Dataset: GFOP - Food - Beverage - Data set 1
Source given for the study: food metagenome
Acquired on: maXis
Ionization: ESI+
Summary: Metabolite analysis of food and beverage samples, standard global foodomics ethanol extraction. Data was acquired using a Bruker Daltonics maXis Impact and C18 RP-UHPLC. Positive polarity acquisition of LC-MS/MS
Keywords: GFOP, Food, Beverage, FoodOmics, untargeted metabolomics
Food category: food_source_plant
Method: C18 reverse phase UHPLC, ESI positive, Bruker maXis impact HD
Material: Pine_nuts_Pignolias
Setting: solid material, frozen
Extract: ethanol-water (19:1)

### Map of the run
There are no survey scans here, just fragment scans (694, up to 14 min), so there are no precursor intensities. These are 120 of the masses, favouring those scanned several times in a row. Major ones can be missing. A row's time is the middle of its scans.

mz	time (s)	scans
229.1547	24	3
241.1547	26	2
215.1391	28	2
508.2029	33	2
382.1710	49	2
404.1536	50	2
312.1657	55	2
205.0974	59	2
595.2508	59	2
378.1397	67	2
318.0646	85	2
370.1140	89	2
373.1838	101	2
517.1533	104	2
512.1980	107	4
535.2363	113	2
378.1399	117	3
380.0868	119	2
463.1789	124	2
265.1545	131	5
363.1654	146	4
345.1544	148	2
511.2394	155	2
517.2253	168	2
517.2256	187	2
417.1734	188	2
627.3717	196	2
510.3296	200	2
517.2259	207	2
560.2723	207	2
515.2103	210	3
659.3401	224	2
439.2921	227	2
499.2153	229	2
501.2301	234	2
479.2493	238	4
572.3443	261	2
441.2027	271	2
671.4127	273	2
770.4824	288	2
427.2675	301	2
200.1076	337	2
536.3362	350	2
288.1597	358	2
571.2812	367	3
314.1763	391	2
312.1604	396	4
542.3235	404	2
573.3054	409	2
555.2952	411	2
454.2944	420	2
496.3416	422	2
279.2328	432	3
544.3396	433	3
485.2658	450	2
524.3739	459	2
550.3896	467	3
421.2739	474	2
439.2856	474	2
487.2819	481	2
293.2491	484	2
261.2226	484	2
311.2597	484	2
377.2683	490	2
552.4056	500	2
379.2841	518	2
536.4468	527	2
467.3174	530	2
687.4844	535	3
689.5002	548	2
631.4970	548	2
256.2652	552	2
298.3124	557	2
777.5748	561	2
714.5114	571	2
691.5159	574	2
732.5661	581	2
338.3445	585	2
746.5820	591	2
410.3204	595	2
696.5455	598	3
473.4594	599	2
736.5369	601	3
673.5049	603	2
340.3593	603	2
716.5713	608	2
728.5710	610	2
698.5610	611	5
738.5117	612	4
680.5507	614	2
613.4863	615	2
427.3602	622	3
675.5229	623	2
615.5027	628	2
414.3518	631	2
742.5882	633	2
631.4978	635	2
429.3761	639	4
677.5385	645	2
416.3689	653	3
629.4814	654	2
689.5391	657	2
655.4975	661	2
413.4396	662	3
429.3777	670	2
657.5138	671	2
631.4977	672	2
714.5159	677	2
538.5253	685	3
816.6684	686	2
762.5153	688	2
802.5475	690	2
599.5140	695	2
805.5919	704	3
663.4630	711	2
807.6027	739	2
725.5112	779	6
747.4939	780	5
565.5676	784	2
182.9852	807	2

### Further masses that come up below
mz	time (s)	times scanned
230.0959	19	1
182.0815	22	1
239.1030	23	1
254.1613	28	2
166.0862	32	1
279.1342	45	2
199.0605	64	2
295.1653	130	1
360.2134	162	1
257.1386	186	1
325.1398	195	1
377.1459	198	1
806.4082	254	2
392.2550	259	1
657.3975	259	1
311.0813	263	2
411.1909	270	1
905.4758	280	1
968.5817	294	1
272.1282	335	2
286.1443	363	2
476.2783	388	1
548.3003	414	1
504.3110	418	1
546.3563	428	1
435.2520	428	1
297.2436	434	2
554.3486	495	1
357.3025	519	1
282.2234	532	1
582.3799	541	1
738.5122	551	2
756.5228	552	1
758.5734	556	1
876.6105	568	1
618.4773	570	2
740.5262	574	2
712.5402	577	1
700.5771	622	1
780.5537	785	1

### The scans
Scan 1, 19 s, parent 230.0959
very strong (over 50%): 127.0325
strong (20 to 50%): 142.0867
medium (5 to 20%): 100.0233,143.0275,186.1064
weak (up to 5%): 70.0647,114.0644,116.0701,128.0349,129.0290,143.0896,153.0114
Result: Formula C9H15N3O2S, ion [M+H]+. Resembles Ergothioneine (C[N+](C)(C)C(Cc1cnc([S-])[nH]1)C(=O)O) but not peak for peak; possibly an isomer.
Assigned peaks:
186.1064: C8H16N3S+ (CO2 lost)
143.0275: C5H7N2OS+ (C4H9NO lost)
127.0325: C5H7N2S+ (C4H9NO2 lost)

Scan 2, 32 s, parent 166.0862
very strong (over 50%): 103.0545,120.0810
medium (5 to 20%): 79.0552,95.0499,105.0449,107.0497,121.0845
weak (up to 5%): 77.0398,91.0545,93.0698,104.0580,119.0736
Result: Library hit: Phenylalanine; C9H11NO2; [M+H]+; NC(Cc1ccccc1)C(=O)O.
Assigned peaks:
120.0810: C8H10N+ phenylalanine immonium
107.0497: C7H7O+ (C2H5NO lost)
103.0545: C8H7+ (CH5NO2 lost)
95.0499: C6H7O+ (C3H5NO lost)
93.0698: C7H9+ (C2H3NO2 lost)
91.0545: C7H7+ benzyl/tropylium
79.0552: C6H7+ (C3H5NO2 lost)

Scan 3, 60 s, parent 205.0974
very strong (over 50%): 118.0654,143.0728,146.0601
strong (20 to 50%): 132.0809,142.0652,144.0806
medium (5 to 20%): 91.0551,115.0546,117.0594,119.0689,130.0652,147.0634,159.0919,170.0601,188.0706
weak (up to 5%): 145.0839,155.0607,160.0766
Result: Putatively Tryptophan (C11H12N2O2, [M+H]+): NC(Cc1c[nH]c2ccccc12)C(=O)O.
Assigned peaks:
188.0706: C11H10NO2+ (NH3 lost)
170.0601: C11H8NO+ (H2O + NH3 lost)
159.0919: C10H11N2+ tryptophan immonium
146.0601: C9H8NO+ (C2H5NO lost)
144.0806: C10H10N+ (CH3NO2 lost)
143.0728: C10H9N+•
142.0652: C10H8N+ (CH5NO2 lost)
132.0809: C9H10N+ (C2H3NO2 lost)
130.0652: C9H8N+ indolylmethyl (quinolinium)
118.0654: C8H8N+ (C3H5NO2 lost)
115.0546: C9H7+ (C2H6N2O2 lost)
91.0551: C7H7+ (C4H6N2O2 lost)

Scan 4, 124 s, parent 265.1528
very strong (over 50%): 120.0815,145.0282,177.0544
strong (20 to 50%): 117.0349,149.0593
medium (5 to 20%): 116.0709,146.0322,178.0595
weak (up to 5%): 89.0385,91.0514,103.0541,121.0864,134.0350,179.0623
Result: C14H20N2O3, seen as [M+H]+; assigned to Feruloylputrescine, COc1cc(C=CC(=O)NCCCCN)ccc1O. (p = 0.94).
Structure candidates for C14H20N2O3 [M+H]+, most likely first:
Feruloylputrescine, COc1cc(C=CC(=O)NCCCCN)ccc1O: 0.94
none of these: 0.06
Assigned peaks:
177.0544: C10H9O3+ feruloyl acylium
149.0593: C9H9O2+ (C5H12N2O lost)
145.0282: C9H5O2+
120.0815: C8H10N+ (C6H11NO3 lost)
117.0349: C8H5O+ (C6H16N2O2 lost)
116.0709: C5H10NO2+ (C9H11NO lost)

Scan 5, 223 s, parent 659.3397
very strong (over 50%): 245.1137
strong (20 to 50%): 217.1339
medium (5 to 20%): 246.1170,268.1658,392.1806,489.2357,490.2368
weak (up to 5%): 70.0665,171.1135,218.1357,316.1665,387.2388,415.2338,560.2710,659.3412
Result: Likely CC(NC(=O)C(N)C(C)C)C(=O)N1CCCC1C(=O)NC(Cc1ccccc1)C(=O)N1CCCC1C(=O)NC(CCC(=O)O)C(=O)O or a close isomer (C32H46N6O9, [M+H]+). (p = 0.80). Class: Carboxylic acids and derivatives.
Assigned peaks:
659.3412: precursor
489.2357: C24H33N4O7+ (C8H14N2O2 lost)
268.1658: C13H22N3O3+
217.1339: C13H17N2O+

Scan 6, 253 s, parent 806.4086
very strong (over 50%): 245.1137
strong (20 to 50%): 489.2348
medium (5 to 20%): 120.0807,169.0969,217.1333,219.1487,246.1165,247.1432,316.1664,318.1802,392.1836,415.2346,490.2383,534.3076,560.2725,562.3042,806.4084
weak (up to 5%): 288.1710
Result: [M+H]+ of C41H55N7O10; a weak lead is CC(NC(=O)C(NC(=O)C(N)Cc1ccccc1)C(C)C)C(=O)N1CCCC1C(=O)NC(Cc1ccccc1)C(=O)N1CCCC1C(=O)NC(CCC(=O)O)C(=O)O or something close to it. A better scan would help confirm this. (p = 0.54).
Assigned peaks:
806.4084: precursor
316.1664: C17H22N3O3+
288.1710: C16H22N3O2+
219.1487: C13H19N2O+
217.1333: C13H17N2O+
169.0969: C8H13N2O2+
120.0807: C8H10N+

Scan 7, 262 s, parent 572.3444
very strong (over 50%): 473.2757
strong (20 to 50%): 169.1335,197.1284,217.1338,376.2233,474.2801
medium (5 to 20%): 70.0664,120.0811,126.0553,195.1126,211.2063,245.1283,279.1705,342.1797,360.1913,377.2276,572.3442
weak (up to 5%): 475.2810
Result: [M+H]+ of C30H45N5O6; a weak lead is CC(C)CC(NC(=O)C(Cc1ccccc1)NC(=O)C1CCCN1C(=O)C1CCCN1C(=O)C(N)C(C)C)C(=O)O or something close to it. (p = 0.60). Class: Polypeptides.
Assigned peaks:
572.3442: precursor
473.2757: C25H37N4O5+ (C5H9NO lost)
376.2233: C20H30N3O4+ (C10H16N2O2 lost)
279.1705: C15H23N2O3+
245.1283: C14H17N2O2+
217.1338: C13H17N2O+
211.2063: C14H27O+
197.1284: C10H17N2O2+
195.1126: C10H15N2O2+
169.1335: C9H17N2O+
126.0553: C6H8NO2+
120.0811: C8H10N+
70.0664: C4H8N+

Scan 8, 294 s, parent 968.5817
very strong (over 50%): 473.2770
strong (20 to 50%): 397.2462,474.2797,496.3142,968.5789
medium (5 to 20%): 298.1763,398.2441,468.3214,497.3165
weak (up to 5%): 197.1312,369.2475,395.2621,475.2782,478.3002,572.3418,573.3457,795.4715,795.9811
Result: [M+H]+ of C49H77N9O11; a weak lead is CC(C)CC(NC(=O)C(Cc1ccccc1)NC(=O)C1CCCN1C(=O)C1CCCN1C(=O)C(NC(=O)C(NC(=O)C(NC(=O)C1CCCN1C(=O)C(N)C(C)O)C(C)C)C(C)C)C(C)C)C(=O)O or something close to it. (p = 0.50).
Structure candidates for C49H77N9O11 [M+H]+, most likely first:
CC(C)CC(NC(=O)C(Cc1ccccc1)NC(=O)C1CCCN1C(=O)C1CCCN1C(=O)C(NC(=O)C(NC(=O)C(NC(=O)C1CCCN1C(=O)C(N)C(C)O)C(C)C)C(C)C)C(C)C)C(=O)O: 0.38
none of these: 0.62

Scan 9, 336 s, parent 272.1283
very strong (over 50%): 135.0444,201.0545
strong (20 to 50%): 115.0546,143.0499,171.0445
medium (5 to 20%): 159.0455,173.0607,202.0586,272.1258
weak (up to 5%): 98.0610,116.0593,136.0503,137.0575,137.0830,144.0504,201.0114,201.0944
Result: [M+H]+, C16H17NO3, O=C(C=CC=Cc1ccc2c(c1)OCO2)N1CCCC1, Piperyline [level 2].
Assigned peaks:
272.1258: precursor
201.0545: C12H9O3+ (C4H9N lost)
173.0607: C11H9O2+ (C5H9NO lost)
171.0445: C11H7O2+ (C5H11NO lost)
159.0455: C10H7O2+ (C6H11NO lost)
143.0499: C10H7O+ (C6H11NO2 lost)
135.0444: C8H7O2+ (C8H11NO lost)
115.0546: C9H7+ (C7H11NO3 lost)
98.0610: C5H8NO+ (C11H10O2 lost)

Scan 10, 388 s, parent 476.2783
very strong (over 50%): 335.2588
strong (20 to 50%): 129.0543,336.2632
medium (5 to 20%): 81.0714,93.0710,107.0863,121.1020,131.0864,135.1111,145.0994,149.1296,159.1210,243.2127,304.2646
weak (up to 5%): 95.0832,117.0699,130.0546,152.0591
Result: LPE 18:3, C23H42NO7P, [M+H]+; lysophosphatidylethanolamine by its class-specific fragments.
Assigned peaks:
335.2588: C21H35O3+ (C2H8NO4P lost)
304.2646: C20H34NO+ (C3H9O6P lost)
243.2127: C18H27+
131.0864: C10H11+
129.0543: C6H9O3+
121.1020: C9H13+
117.0699: C9H9+
107.0863: C8H11+
93.0710: C7H9+
81.0714: C6H9+

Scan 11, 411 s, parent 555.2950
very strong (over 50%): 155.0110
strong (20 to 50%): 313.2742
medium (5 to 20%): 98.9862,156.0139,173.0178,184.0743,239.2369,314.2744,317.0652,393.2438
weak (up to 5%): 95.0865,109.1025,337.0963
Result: Likely the lipid LPI 16:0 (C25H49O12P, [M+H-H2O]+). (p = 0.74).
Assigned peaks:
393.2438: C19H38O6P+ (C6H10O5 lost)
317.0652: C9H18O10P+
313.2742: C19H37O3+
239.2369: C16H31O+
155.0110: C3H8O5P+
95.0865: C7H11+

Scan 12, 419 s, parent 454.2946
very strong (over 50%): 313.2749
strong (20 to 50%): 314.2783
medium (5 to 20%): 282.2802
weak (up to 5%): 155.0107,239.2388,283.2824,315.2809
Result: Lipid: LPE 16:0 (C21H44NO7P, [M+H]+). Branching and the place of the chain on the backbone are not determined.
Assigned peaks:
313.2749: C19H37O3+ (C2H8NO4P lost)
282.2802: C18H36NO+ (C3H9O6P lost)

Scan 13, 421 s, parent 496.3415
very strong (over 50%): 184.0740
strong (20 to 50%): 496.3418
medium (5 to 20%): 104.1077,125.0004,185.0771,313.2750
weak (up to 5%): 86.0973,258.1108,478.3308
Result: LPC 16:0, C24H50NO7P, [M+H]+; lysophosphatidylcholine by its class-specific fragments.
Assigned peaks:
496.3418: precursor
478.3308: C24H49NO6P+ (H2O lost)
313.2750: C19H37O3+ (C5H14NO4P lost)
184.0740: C5H15NO4P+
125.0004: C2H6O4P+
104.1077: C5H14NO+

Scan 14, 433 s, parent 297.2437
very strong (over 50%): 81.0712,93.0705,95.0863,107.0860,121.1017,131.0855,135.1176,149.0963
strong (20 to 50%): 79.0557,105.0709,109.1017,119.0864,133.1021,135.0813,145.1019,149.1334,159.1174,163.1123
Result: Tentatively the lipid FA 18:2;O (C18H32O3, [M+H]+). (p = 0.54).
Assigned peaks:
163.1123: C11H15O+
159.1174: C12H15+
149.1334: C11H17+ (C7H16O3 lost)
149.0963: C10H13O+
145.1019: C11H13+
135.1176: C10H15+ (C8H18O3 lost)
135.0813: C9H11O+
133.1021: C10H13+
131.0855: C10H11+
121.1017: C9H13+ (C9H20O3 lost)
119.0864: C9H11+
109.1017: C8H13+ (C10H20O3 lost)
107.0860: C8H11+ (C10H22O3 lost)
105.0709: C8H9+
95.0863: C7H11+
93.0705: C7H9+
81.0712: C6H9+
79.0557: C6H7+

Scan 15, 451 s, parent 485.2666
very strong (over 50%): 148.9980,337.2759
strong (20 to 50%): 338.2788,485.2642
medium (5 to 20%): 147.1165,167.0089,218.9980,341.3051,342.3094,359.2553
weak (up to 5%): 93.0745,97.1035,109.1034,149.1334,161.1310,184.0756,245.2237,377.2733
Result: [M+Na]+ of C23H43O7P; a weak lead is CCCCCC=CCC=CCCCCCCCC(=O)OCC(O)COP(=O)(O)OCC or something close to it. (p = 0.52).
Structure candidates for C23H43O7P [M+Na]+, most likely first:
CCCCCC=CCC=CCCCCCCCC(=O)OCC(O)COP(=O)(O)OCC: 0.35
CCCCCC=CCC=CCCCCCCCC(=O)OCC(O)COP(=O)(OC)OC (in silico): 0.07
none of these: 0.58
Assigned peaks:
485.2642: precursor
359.2553: C21H36NaO3+ (C2H7O4P lost)
341.3051: C21H41O3+ (C2H2NaO4P lost)
337.2759: C21H37O3+ (C2H6NaO4P lost)
167.0089: C2H9NaO5P+
149.1334: C11H17+
148.9980: C2H7NaO4P+
147.1165: C11H15+

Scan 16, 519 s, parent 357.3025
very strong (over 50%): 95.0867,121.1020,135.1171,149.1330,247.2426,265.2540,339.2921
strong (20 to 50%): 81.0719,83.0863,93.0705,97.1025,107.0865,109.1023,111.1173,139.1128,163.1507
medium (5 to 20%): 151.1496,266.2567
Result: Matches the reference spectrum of MG 18:1: C21H40O4, ion [M+H]+.
Assigned peaks:
339.2921: C21H39O3+ (H2O lost)
265.2540: C18H33O+ (C3H8O3 lost)
247.2426: C18H31+
151.1496: C11H19+
149.1330: C11H17+
139.1128: C9H15O+
135.1171: C10H15+
121.1020: C9H13+
111.1173: C8H15+
109.1023: C8H13+
107.0865: C8H11+
97.1025: C7H13+
95.0867: C7H11+
93.0705: C7H9+
83.0863: C6H11+

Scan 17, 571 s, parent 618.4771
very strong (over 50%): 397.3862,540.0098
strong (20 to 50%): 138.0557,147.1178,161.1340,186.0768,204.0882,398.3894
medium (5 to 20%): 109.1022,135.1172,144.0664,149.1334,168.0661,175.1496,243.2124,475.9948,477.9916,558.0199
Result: Likely CCC(CCC(C)C1CCC2C3CC=C4CC(OC5OC(CO)C(O)C(O)C5NC(C)=O)CCC4(C)C3CCC12C)C(C)C (C37H63NO6, [M+H]+). (p = 0.70).
Structure candidates for C37H63NO6 [M+H]+, most likely first:
CCC(CCC(C)C1CCC2C3CC=C4CC(OC5OC(CO)C(O)C(O)C5NC(C)=O)CCC4(C)C3CCC12C)C(C)C: 0.70
none of these: 0.30
Assigned peaks:
397.3862: C29H49+
243.2124: C18H27+
204.0882: C8H14NO5+ HexNAc oxonium
186.0768: C8H12NO4+
175.1496: C13H19+
168.0661: C8H10NO3+
161.1340: C12H17+
149.1334: C11H17+
147.1178: C11H15+
144.0664: C6H10NO3+
138.0557: C7H8NO2+
135.1172: C10H15+
109.1022: C8H13+

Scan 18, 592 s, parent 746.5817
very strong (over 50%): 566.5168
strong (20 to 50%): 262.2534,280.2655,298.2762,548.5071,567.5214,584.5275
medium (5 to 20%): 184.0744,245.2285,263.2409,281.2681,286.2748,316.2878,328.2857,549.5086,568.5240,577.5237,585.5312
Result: Tentatively the lipid HexCer 35:1;O4 (C41H79NO10, [M+H]+). (p = 0.64).
Assigned peaks:
584.5275: C35H70NO5+ (C6H10O5 lost)
566.5168: C35H68NO4+ (C6H12O6 lost)
548.5071: C35H66NO3+ (C6H14O7 lost)
328.2857: C19H38NO3+
316.2878: C18H38NO3+
298.2762: C18H36NO2+
286.2748: C17H36NO2+
280.2655: C18H34NO+
262.2534: C18H32N+
245.2285: C18H29+

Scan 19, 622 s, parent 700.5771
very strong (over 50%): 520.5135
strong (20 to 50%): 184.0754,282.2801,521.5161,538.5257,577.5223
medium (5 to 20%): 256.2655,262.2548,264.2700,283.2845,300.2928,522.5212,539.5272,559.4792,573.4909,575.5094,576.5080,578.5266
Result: Tentatively the lipid HexCer 34:1;O2 (C40H77NO8, [M+H]+). (p = 0.61).
Assigned peaks:
577.5223: C37H69O4+ (C3H9NO4 lost)
575.5094: C37H67O4+
573.4909: C37H65O4+
520.5135: C34H66NO2+ (C6H12O6 lost)
300.2928: C18H38NO2+
282.2801: C18H36NO+
264.2700: C18H34N+
262.2548: C18H32N+
256.2655: C16H34NO+
184.0754: C12H10NO+

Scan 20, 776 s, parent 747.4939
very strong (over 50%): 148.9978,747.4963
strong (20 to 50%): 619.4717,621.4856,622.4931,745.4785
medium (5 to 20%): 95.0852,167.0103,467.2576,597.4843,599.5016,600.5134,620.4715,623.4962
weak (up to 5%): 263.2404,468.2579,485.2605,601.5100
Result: [M+Na]+ of C41H73O8P: CCCCCC=CCC=CCCCCCCCC(=O)OCC(COP(=O)(O)OCC)OC(=O)CCCCCCCC=CCC=CCCCCC, or an isomer much like it. (p = 0.98). Class: Glycerophospholipids.
Structure candidates for C41H73O8P [M+Na]+, most likely first:
CCCCCC=CCC=CCCCCCCCC(=O)OCC(COP(=O)(O)OCC)OC(=O)CCCCCCCC=CCC=CCCCCC: 0.21
CCCCCC=CCC=CCC=CCC=CCCCC(=O)OC(COC(=O)CCCCCCCCCCCCCCC)COP(=O)(O)OCC: 0.09
CCCCC=CCC=CCCCCCCCC(=O)OCC(COP(=O)(O)OCC)OC(=O)CCCCCCCC=CCC=CCCCCCC: 0.03
none of these: 0.67
Assigned peaks:
747.4963: precursor
148.9978: C2H7NaO4P+
95.0852: C7H11+

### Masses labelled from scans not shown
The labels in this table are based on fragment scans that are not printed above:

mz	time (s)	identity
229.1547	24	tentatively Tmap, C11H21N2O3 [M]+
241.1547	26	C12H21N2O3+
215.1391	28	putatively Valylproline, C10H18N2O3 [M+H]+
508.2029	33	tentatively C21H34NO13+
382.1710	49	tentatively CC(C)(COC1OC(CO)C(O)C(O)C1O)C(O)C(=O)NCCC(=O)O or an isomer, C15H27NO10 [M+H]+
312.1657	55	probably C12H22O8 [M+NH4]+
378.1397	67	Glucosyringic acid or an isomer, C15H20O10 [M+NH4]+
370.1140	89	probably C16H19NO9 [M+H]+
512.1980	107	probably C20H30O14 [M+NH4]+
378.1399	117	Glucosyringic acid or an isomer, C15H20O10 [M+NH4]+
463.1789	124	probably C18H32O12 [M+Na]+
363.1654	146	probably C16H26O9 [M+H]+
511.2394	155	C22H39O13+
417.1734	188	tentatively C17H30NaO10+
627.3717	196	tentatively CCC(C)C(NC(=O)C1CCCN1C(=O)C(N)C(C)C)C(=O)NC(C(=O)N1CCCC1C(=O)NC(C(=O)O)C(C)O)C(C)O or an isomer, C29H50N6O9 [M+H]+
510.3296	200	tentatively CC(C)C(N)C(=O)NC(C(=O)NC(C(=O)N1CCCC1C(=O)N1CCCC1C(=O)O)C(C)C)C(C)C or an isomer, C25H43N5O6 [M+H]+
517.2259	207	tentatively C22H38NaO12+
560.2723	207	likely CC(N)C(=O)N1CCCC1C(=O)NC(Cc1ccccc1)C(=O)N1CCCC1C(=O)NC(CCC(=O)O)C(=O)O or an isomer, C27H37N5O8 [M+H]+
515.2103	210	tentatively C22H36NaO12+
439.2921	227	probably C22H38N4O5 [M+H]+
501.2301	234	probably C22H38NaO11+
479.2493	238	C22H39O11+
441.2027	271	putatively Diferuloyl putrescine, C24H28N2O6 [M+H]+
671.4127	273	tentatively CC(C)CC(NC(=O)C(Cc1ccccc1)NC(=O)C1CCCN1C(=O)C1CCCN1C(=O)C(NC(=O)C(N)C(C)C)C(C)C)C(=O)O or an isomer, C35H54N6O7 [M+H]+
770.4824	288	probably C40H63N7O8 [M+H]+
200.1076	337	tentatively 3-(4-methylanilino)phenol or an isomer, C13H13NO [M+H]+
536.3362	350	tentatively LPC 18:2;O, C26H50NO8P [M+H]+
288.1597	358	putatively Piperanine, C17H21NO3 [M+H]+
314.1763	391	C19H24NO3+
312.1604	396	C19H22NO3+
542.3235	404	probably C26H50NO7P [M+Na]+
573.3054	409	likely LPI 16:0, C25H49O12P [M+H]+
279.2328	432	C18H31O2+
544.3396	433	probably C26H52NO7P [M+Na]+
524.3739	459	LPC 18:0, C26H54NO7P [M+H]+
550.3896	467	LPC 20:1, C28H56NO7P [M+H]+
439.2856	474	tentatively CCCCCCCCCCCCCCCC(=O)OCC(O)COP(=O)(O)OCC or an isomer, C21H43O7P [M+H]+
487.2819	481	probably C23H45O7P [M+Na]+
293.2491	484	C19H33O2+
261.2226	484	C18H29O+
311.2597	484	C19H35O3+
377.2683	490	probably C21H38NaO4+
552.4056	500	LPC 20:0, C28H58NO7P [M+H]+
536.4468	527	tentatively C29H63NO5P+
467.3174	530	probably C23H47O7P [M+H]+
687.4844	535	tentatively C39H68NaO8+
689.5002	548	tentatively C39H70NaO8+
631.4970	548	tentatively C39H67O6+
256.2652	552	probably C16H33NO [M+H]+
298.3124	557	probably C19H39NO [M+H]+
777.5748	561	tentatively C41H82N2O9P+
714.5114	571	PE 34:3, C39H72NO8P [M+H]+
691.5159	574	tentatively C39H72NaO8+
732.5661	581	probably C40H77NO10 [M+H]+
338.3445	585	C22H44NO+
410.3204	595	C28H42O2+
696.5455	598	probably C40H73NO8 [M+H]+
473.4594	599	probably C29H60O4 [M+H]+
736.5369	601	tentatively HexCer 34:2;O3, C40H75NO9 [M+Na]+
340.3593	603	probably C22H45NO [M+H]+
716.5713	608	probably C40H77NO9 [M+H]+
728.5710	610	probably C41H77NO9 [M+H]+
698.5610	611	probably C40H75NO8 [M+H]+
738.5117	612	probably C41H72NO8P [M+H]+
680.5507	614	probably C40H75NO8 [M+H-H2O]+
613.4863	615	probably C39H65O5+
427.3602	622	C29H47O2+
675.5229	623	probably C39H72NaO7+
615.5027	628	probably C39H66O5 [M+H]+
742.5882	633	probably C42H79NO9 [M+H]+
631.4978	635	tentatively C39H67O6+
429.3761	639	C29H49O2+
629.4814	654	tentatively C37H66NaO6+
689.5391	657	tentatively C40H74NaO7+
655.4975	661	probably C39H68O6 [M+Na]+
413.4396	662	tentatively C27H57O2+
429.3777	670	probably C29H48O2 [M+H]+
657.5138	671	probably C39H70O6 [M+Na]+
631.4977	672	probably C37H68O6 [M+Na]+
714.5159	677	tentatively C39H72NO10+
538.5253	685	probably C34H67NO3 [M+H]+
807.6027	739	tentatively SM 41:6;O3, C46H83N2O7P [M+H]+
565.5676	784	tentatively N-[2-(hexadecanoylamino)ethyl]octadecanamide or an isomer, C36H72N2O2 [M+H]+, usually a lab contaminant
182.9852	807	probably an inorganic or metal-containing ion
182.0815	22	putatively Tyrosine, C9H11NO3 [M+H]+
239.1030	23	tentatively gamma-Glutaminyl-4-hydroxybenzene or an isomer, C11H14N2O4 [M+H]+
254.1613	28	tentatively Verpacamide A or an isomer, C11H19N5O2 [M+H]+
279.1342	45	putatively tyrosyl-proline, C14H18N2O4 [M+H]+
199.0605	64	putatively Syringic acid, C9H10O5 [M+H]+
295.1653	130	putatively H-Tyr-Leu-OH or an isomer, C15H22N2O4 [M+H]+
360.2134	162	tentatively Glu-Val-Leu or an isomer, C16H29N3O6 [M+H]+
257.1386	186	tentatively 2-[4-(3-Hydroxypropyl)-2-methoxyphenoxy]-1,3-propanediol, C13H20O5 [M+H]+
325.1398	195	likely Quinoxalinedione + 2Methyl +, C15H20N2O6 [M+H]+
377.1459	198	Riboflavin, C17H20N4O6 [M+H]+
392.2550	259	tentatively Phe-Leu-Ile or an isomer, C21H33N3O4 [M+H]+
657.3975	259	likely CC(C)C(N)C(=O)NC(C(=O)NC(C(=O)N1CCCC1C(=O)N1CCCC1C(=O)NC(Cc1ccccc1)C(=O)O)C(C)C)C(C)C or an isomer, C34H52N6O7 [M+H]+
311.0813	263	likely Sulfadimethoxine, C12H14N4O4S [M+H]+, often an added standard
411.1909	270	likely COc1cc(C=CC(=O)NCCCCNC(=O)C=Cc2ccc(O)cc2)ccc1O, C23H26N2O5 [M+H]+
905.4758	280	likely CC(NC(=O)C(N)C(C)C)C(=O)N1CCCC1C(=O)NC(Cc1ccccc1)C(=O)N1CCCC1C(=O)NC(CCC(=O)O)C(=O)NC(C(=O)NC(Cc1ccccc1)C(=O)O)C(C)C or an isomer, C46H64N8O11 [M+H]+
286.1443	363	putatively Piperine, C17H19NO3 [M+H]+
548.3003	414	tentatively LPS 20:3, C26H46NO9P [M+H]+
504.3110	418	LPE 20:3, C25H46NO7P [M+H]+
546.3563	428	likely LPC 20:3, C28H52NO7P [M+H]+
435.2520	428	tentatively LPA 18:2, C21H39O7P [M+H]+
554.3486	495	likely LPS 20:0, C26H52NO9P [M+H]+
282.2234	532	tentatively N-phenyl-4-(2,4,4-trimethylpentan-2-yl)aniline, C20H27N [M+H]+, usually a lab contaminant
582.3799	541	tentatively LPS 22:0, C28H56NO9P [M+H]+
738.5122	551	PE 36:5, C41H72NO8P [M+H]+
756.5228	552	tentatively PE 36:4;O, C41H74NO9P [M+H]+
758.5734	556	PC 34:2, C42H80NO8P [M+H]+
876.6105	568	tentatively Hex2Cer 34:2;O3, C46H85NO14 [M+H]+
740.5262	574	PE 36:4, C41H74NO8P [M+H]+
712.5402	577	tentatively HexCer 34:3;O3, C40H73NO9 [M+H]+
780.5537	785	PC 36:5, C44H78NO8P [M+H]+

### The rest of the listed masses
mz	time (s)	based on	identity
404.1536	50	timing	probably [M+Na]+ of the molecule that gives 382.1710 (C15H27NO10)
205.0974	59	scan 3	putatively Tryptophan, C11H12N2O2 [M+H]+
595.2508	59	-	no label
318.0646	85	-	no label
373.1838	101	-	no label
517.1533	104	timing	probably [M+Na]+ of the molecule that gives 512.1980 (C20H30O14)
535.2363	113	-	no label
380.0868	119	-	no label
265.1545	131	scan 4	Feruloylputrescine, C14H20N2O3 [M+H]+
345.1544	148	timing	probably [M+H-H2O]+ of the molecule that gives 363.1654 (C16H26O9)
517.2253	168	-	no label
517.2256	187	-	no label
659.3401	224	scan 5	likely CC(NC(=O)C(N)C(C)C)C(=O)N1CCCC1C(=O)NC(Cc1ccccc1)C(=O)N1CCCC1C(=O)NC(CCC(=O)O)C(=O)O or an isomer, C32H46N6O9 [M+H]+
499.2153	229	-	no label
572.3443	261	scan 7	tentatively CC(C)CC(NC(=O)C(Cc1ccccc1)NC(=O)C1CCCN1C(=O)C1CCCN1C(=O)C(N)C(C)C)C(=O)O or an isomer, C30H45N5O6 [M+H]+
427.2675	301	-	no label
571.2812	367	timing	probably [2M+H]+ of the molecule that gives 286.1443 (putatively Piperine)
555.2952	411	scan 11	likely LPI 16:0, C25H49O12P [M+H-H2O]+
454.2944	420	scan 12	LPE 16:0, C21H44NO7P [M+H]+
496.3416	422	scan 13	LPC 16:0, C24H50NO7P [M+H]+
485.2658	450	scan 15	tentatively CCCCCC=CCC=CCCCCCCCC(=O)OCC(O)COP(=O)(O)OCC or an isomer, C23H43O7P [M+Na]+
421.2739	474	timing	probably [M+H-H2O]+ of the molecule that gives 439.2856 (tentatively CCCCCCCCCCCCCCCC(=O)OCC(O)COP(=O)(O)OCC or an isomer)
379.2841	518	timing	probably [M+Na]+ of the molecule that gives 357.3025 (putatively MG 18:1)
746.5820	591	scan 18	tentatively HexCer 35:1;O4, C41H79NO10 [M+H]+
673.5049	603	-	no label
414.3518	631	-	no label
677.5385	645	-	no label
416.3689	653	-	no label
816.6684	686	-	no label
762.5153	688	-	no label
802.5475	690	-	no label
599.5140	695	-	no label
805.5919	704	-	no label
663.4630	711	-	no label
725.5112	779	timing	probably [M+H]+ of the molecule that gives 747.4939 (C41H73O8P)
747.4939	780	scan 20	CCCCCC=CCC=CCCCCCCCC(=O)OCC(COP(=O)(O)OCC)OC(=O)CCCCCCCC=CCC=CCCCCC or an isomer, C41H73O8P [M+Na]+
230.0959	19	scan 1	tentatively Ergothioneine or an isomer, C9H15N3O2S [M+H]+
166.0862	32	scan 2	putatively Phenylalanine, C9H11NO2 [M+H]+
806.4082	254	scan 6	tentatively CC(NC(=O)C(NC(=O)C(N)Cc1ccccc1)C(C)C)C(=O)N1CCCC1C(=O)NC(Cc1ccccc1)C(=O)N1CCCC1C(=O)NC(CCC(=O)O)C(=O)O or an isomer, C41H55N7O10 [M+H]+
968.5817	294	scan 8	tentatively CC(C)CC(NC(=O)C(Cc1ccccc1)NC(=O)C1CCCN1C(=O)C1CCCN1C(=O)C(NC(=O)C(NC(=O)C(NC(=O)C1CCCN1C(=O)C(N)C(C)O)C(C)C)C(C)C)C(C)C)C(=O)O or an isomer, C49H77N9O11 [M+H]+
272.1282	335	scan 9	putatively Piperyline, C16H17NO3 [M+H]+
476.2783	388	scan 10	LPE 18:3, C23H42NO7P [M+H]+
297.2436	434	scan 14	tentatively FA 18:2;O, C18H32O3 [M+H]+
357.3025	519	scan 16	putatively MG 18:1, C21H40O4 [M+H]+
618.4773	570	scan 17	likely CCC(CCC(C)C1CCC2C3CC=C4CC(OC5OC(CO)C(O)C(O)C5NC(C)=O)CCC4(C)C3CCC12C)C(C)C, C37H63NO6 [M+H]+
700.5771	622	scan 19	tentatively HexCer 34:1;O2, C40H77NO8 [M+H]+

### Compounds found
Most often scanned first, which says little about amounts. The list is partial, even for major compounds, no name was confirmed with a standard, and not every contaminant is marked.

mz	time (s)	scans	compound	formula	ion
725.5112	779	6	CCCCCC=CCC=CCCCCCCCC(=O)OCC(COP(=O)(O)OCC)OC(=O)CCCCCCCC=CCC=CCCCCC or an isomer	C41H73O8P	probably [M+H]+
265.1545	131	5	Feruloylputrescine	C14H20N2O3	[M+H]+
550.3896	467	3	LPC 20:1	C28H56NO7P	[M+H]+
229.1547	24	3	tentatively Tmap	C11H21N2O3	[M]+
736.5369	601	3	tentatively HexCer 34:2;O3	C40H75NO9	[M+Na]+
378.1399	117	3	Glucosyringic acid or an isomer	C15H20O10	[M+NH4]+
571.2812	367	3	putatively Piperine	C17H19NO3	probably [2M+H]+
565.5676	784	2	tentatively N-[2-(hexadecanoylamino)ethyl]octadecanamide or an isomer, usually a lab contaminant	C36H72N2O2	[M+H]+
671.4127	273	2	tentatively CC(C)CC(NC(=O)C(Cc1ccccc1)NC(=O)C1CCCN1C(=O)C1CCCN1C(=O)C(NC(=O)C(N)C(C)C)C(C)C)C(=O)O or an isomer	C35H54N6O7	[M+H]+
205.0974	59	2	putatively Tryptophan	C11H12N2O2	[M+H]+
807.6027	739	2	tentatively SM 41:6;O3	C46H83N2O7P	[M+H]+
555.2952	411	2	likely LPI 16:0	C25H49O12P	[M+H-H2O]+
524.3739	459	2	LPC 18:0	C26H54NO7P	[M+H]+
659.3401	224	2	likely CC(NC(=O)C(N)C(C)C)C(=O)N1CCCC1C(=O)NC(Cc1ccccc1)C(=O)N1CCCC1C(=O)NC(CCC(=O)O)C(=O)O or an isomer	C32H46N6O9	[M+H]+
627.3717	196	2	tentatively CCC(C)C(NC(=O)C1CCCN1C(=O)C(N)C(C)C)C(=O)NC(C(=O)N1CCCC1C(=O)NC(C(=O)O)C(C)O)C(C)O or an isomer	C29H50N6O9	[M+H]+
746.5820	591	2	tentatively HexCer 35:1;O4	C41H79NO10	[M+H]+
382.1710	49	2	tentatively CC(C)(COC1OC(CO)C(O)C(O)C1O)C(O)C(=O)NCCC(=O)O or an isomer	C15H27NO10	[M+H]+
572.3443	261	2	tentatively CC(C)CC(NC(=O)C(Cc1ccccc1)NC(=O)C1CCCN1C(=O)C1CCCN1C(=O)C(N)C(C)C)C(=O)O or an isomer	C30H45N5O6	[M+H]+
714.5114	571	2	PE 34:3	C39H72NO8P	[M+H]+
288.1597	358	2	putatively Piperanine	C17H21NO3	[M+H]+
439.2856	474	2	tentatively CCCCCCCCCCCCCCCC(=O)OCC(O)COP(=O)(O)OCC or an isomer	C21H43O7P	[M+H]+
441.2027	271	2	putatively Diferuloyl putrescine	C24H28N2O6	[M+H]+
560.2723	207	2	likely CC(N)C(=O)N1CCCC1C(=O)NC(Cc1ccccc1)C(=O)N1CCCC1C(=O)NC(CCC(=O)O)C(=O)O or an isomer	C27H37N5O8	[M+H]+
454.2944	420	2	LPE 16:0	C21H44NO7P	[M+H]+
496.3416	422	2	LPC 16:0	C24H50NO7P	[M+H]+
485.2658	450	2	tentatively CCCCCC=CCC=CCCCCCCCC(=O)OCC(O)COP(=O)(O)OCC or an isomer	C23H43O7P	[M+Na]+
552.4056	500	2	LPC 20:0	C28H58NO7P	[M+H]+
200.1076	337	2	tentatively 3-(4-methylanilino)phenol or an isomer	C13H13NO	[M+H]+
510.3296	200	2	tentatively CC(C)C(N)C(=O)NC(C(=O)NC(C(=O)N1CCCC1C(=O)N1CCCC1C(=O)O)C(C)C)C(C)C or an isomer	C25H43N5O6	[M+H]+
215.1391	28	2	putatively Valylproline	C10H18N2O3	[M+H]+
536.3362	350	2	tentatively LPC 18:2;O	C26H50NO8P	[M+H]+
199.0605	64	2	putatively Syringic acid	C9H10O5	[M+H]+
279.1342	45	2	putatively tyrosyl-proline	C14H18N2O4	[M+H]+
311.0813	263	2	likely Sulfadimethoxine, often an added standard	C12H14N4O4S	[M+H]+
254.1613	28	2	tentatively Verpacamide A or an isomer	C11H19N5O2	[M+H]+
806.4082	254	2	tentatively CC(NC(=O)C(NC(=O)C(N)Cc1ccccc1)C(C)C)C(=O)N1CCCC1C(=O)NC(Cc1ccccc1)C(=O)N1CCCC1C(=O)NC(CCC(=O)O)C(=O)O or an isomer	C41H55N7O10	[M+H]+
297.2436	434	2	tentatively FA 18:2;O	C18H32O3	[M+H]+
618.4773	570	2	likely CCC(CCC(C)C1CCC2C3CC=C4CC(OC5OC(CO)C(O)C(O)C5NC(C)=O)CCC4(C)C3CCC12C)C(C)C	C37H63NO6	[M+H]+
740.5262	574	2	PE 36:4	C41H74NO8P	[M+H]+
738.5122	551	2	PE 36:5	C41H72NO8P	[M+H]+
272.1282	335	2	putatively Piperyline	C16H17NO3	[M+H]+
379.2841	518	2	putatively MG 18:1	C21H40O4	probably [M+Na]+
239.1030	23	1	tentatively gamma-Glutaminyl-4-hydroxybenzene or an isomer	C11H14N2O4	[M+H]+
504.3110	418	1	LPE 20:3	C25H46NO7P	[M+H]+
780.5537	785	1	PC 36:5	C44H78NO8P	[M+H]+
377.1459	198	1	Riboflavin	C17H20N4O6	[M+H]+
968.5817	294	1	tentatively CC(C)CC(NC(=O)C(Cc1ccccc1)NC(=O)C1CCCN1C(=O)C1CCCN1C(=O)C(NC(=O)C(NC(=O)C(NC(=O)C1CCCN1C(=O)C(N)C(C)O)C(C)C)C(C)C)C(C)C)C(=O)O or an isomer	C49H77N9O11	[M+H]+
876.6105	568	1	tentatively Hex2Cer 34:2;O3	C46H85NO14	[M+H]+
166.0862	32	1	putatively Phenylalanine	C9H11NO2	[M+H]+
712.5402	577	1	tentatively HexCer 34:3;O3	C40H73NO9	[M+H]+
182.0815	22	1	putatively Tyrosine	C9H11NO3	[M+H]+
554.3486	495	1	likely LPS 20:0	C26H52NO9P	[M+H]+
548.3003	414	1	tentatively LPS 20:3	C26H46NO9P	[M+H]+
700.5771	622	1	tentatively HexCer 34:1;O2	C40H77NO8	[M+H]+
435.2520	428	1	tentatively LPA 18:2	C21H39O7P	[M+H]+
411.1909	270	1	likely COc1cc(C=CC(=O)NCCCCNC(=O)C=Cc2ccc(O)cc2)ccc1O	C23H26N2O5	[M+H]+
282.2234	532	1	tentatively N-phenyl-4-(2,4,4-trimethylpentan-2-yl)aniline, usually a lab contaminant	C20H27N	[M+H]+
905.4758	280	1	likely CC(NC(=O)C(N)C(C)C)C(=O)N1CCCC1C(=O)NC(Cc1ccccc1)C(=O)N1CCCC1C(=O)NC(CCC(=O)O)C(=O)NC(C(=O)NC(Cc1ccccc1)C(=O)O)C(C)C or an isomer	C46H64N8O11	[M+H]+
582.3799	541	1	tentatively LPS 22:0	C28H56NO9P	[M+H]+
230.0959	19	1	tentatively Ergothioneine or an isomer	C9H15N3O2S	[M+H]+
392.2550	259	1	tentatively Phe-Leu-Ile or an isomer	C21H33N3O4	[M+H]+
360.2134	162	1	tentatively Glu-Val-Leu or an isomer	C16H29N3O6	[M+H]+
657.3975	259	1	likely CC(C)C(N)C(=O)NC(C(=O)NC(C(=O)N1CCCC1C(=O)N1CCCC1C(=O)NC(Cc1ccccc1)C(=O)O)C(C)C)C(C)C or an isomer	C34H52N6O7	[M+H]+
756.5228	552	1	tentatively PE 36:4;O	C41H74NO9P	[M+H]+
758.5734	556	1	PC 34:2	C42H80NO8P	[M+H]+
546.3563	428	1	likely LPC 20:3	C28H52NO7P	[M+H]+
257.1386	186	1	tentatively 2-[4-(3-Hydroxypropyl)-2-methoxyphenoxy]-1,3-propanediol	C13H20O5	[M+H]+
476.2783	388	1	LPE 18:3	C23H42NO7P	[M+H]+
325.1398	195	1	likely Quinoxalinedione + 2Methyl +	C15H20N2O6	[M+H]+
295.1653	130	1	putatively H-Tyr-Leu-OH or an isomer	C15H22N2O4	[M+H]+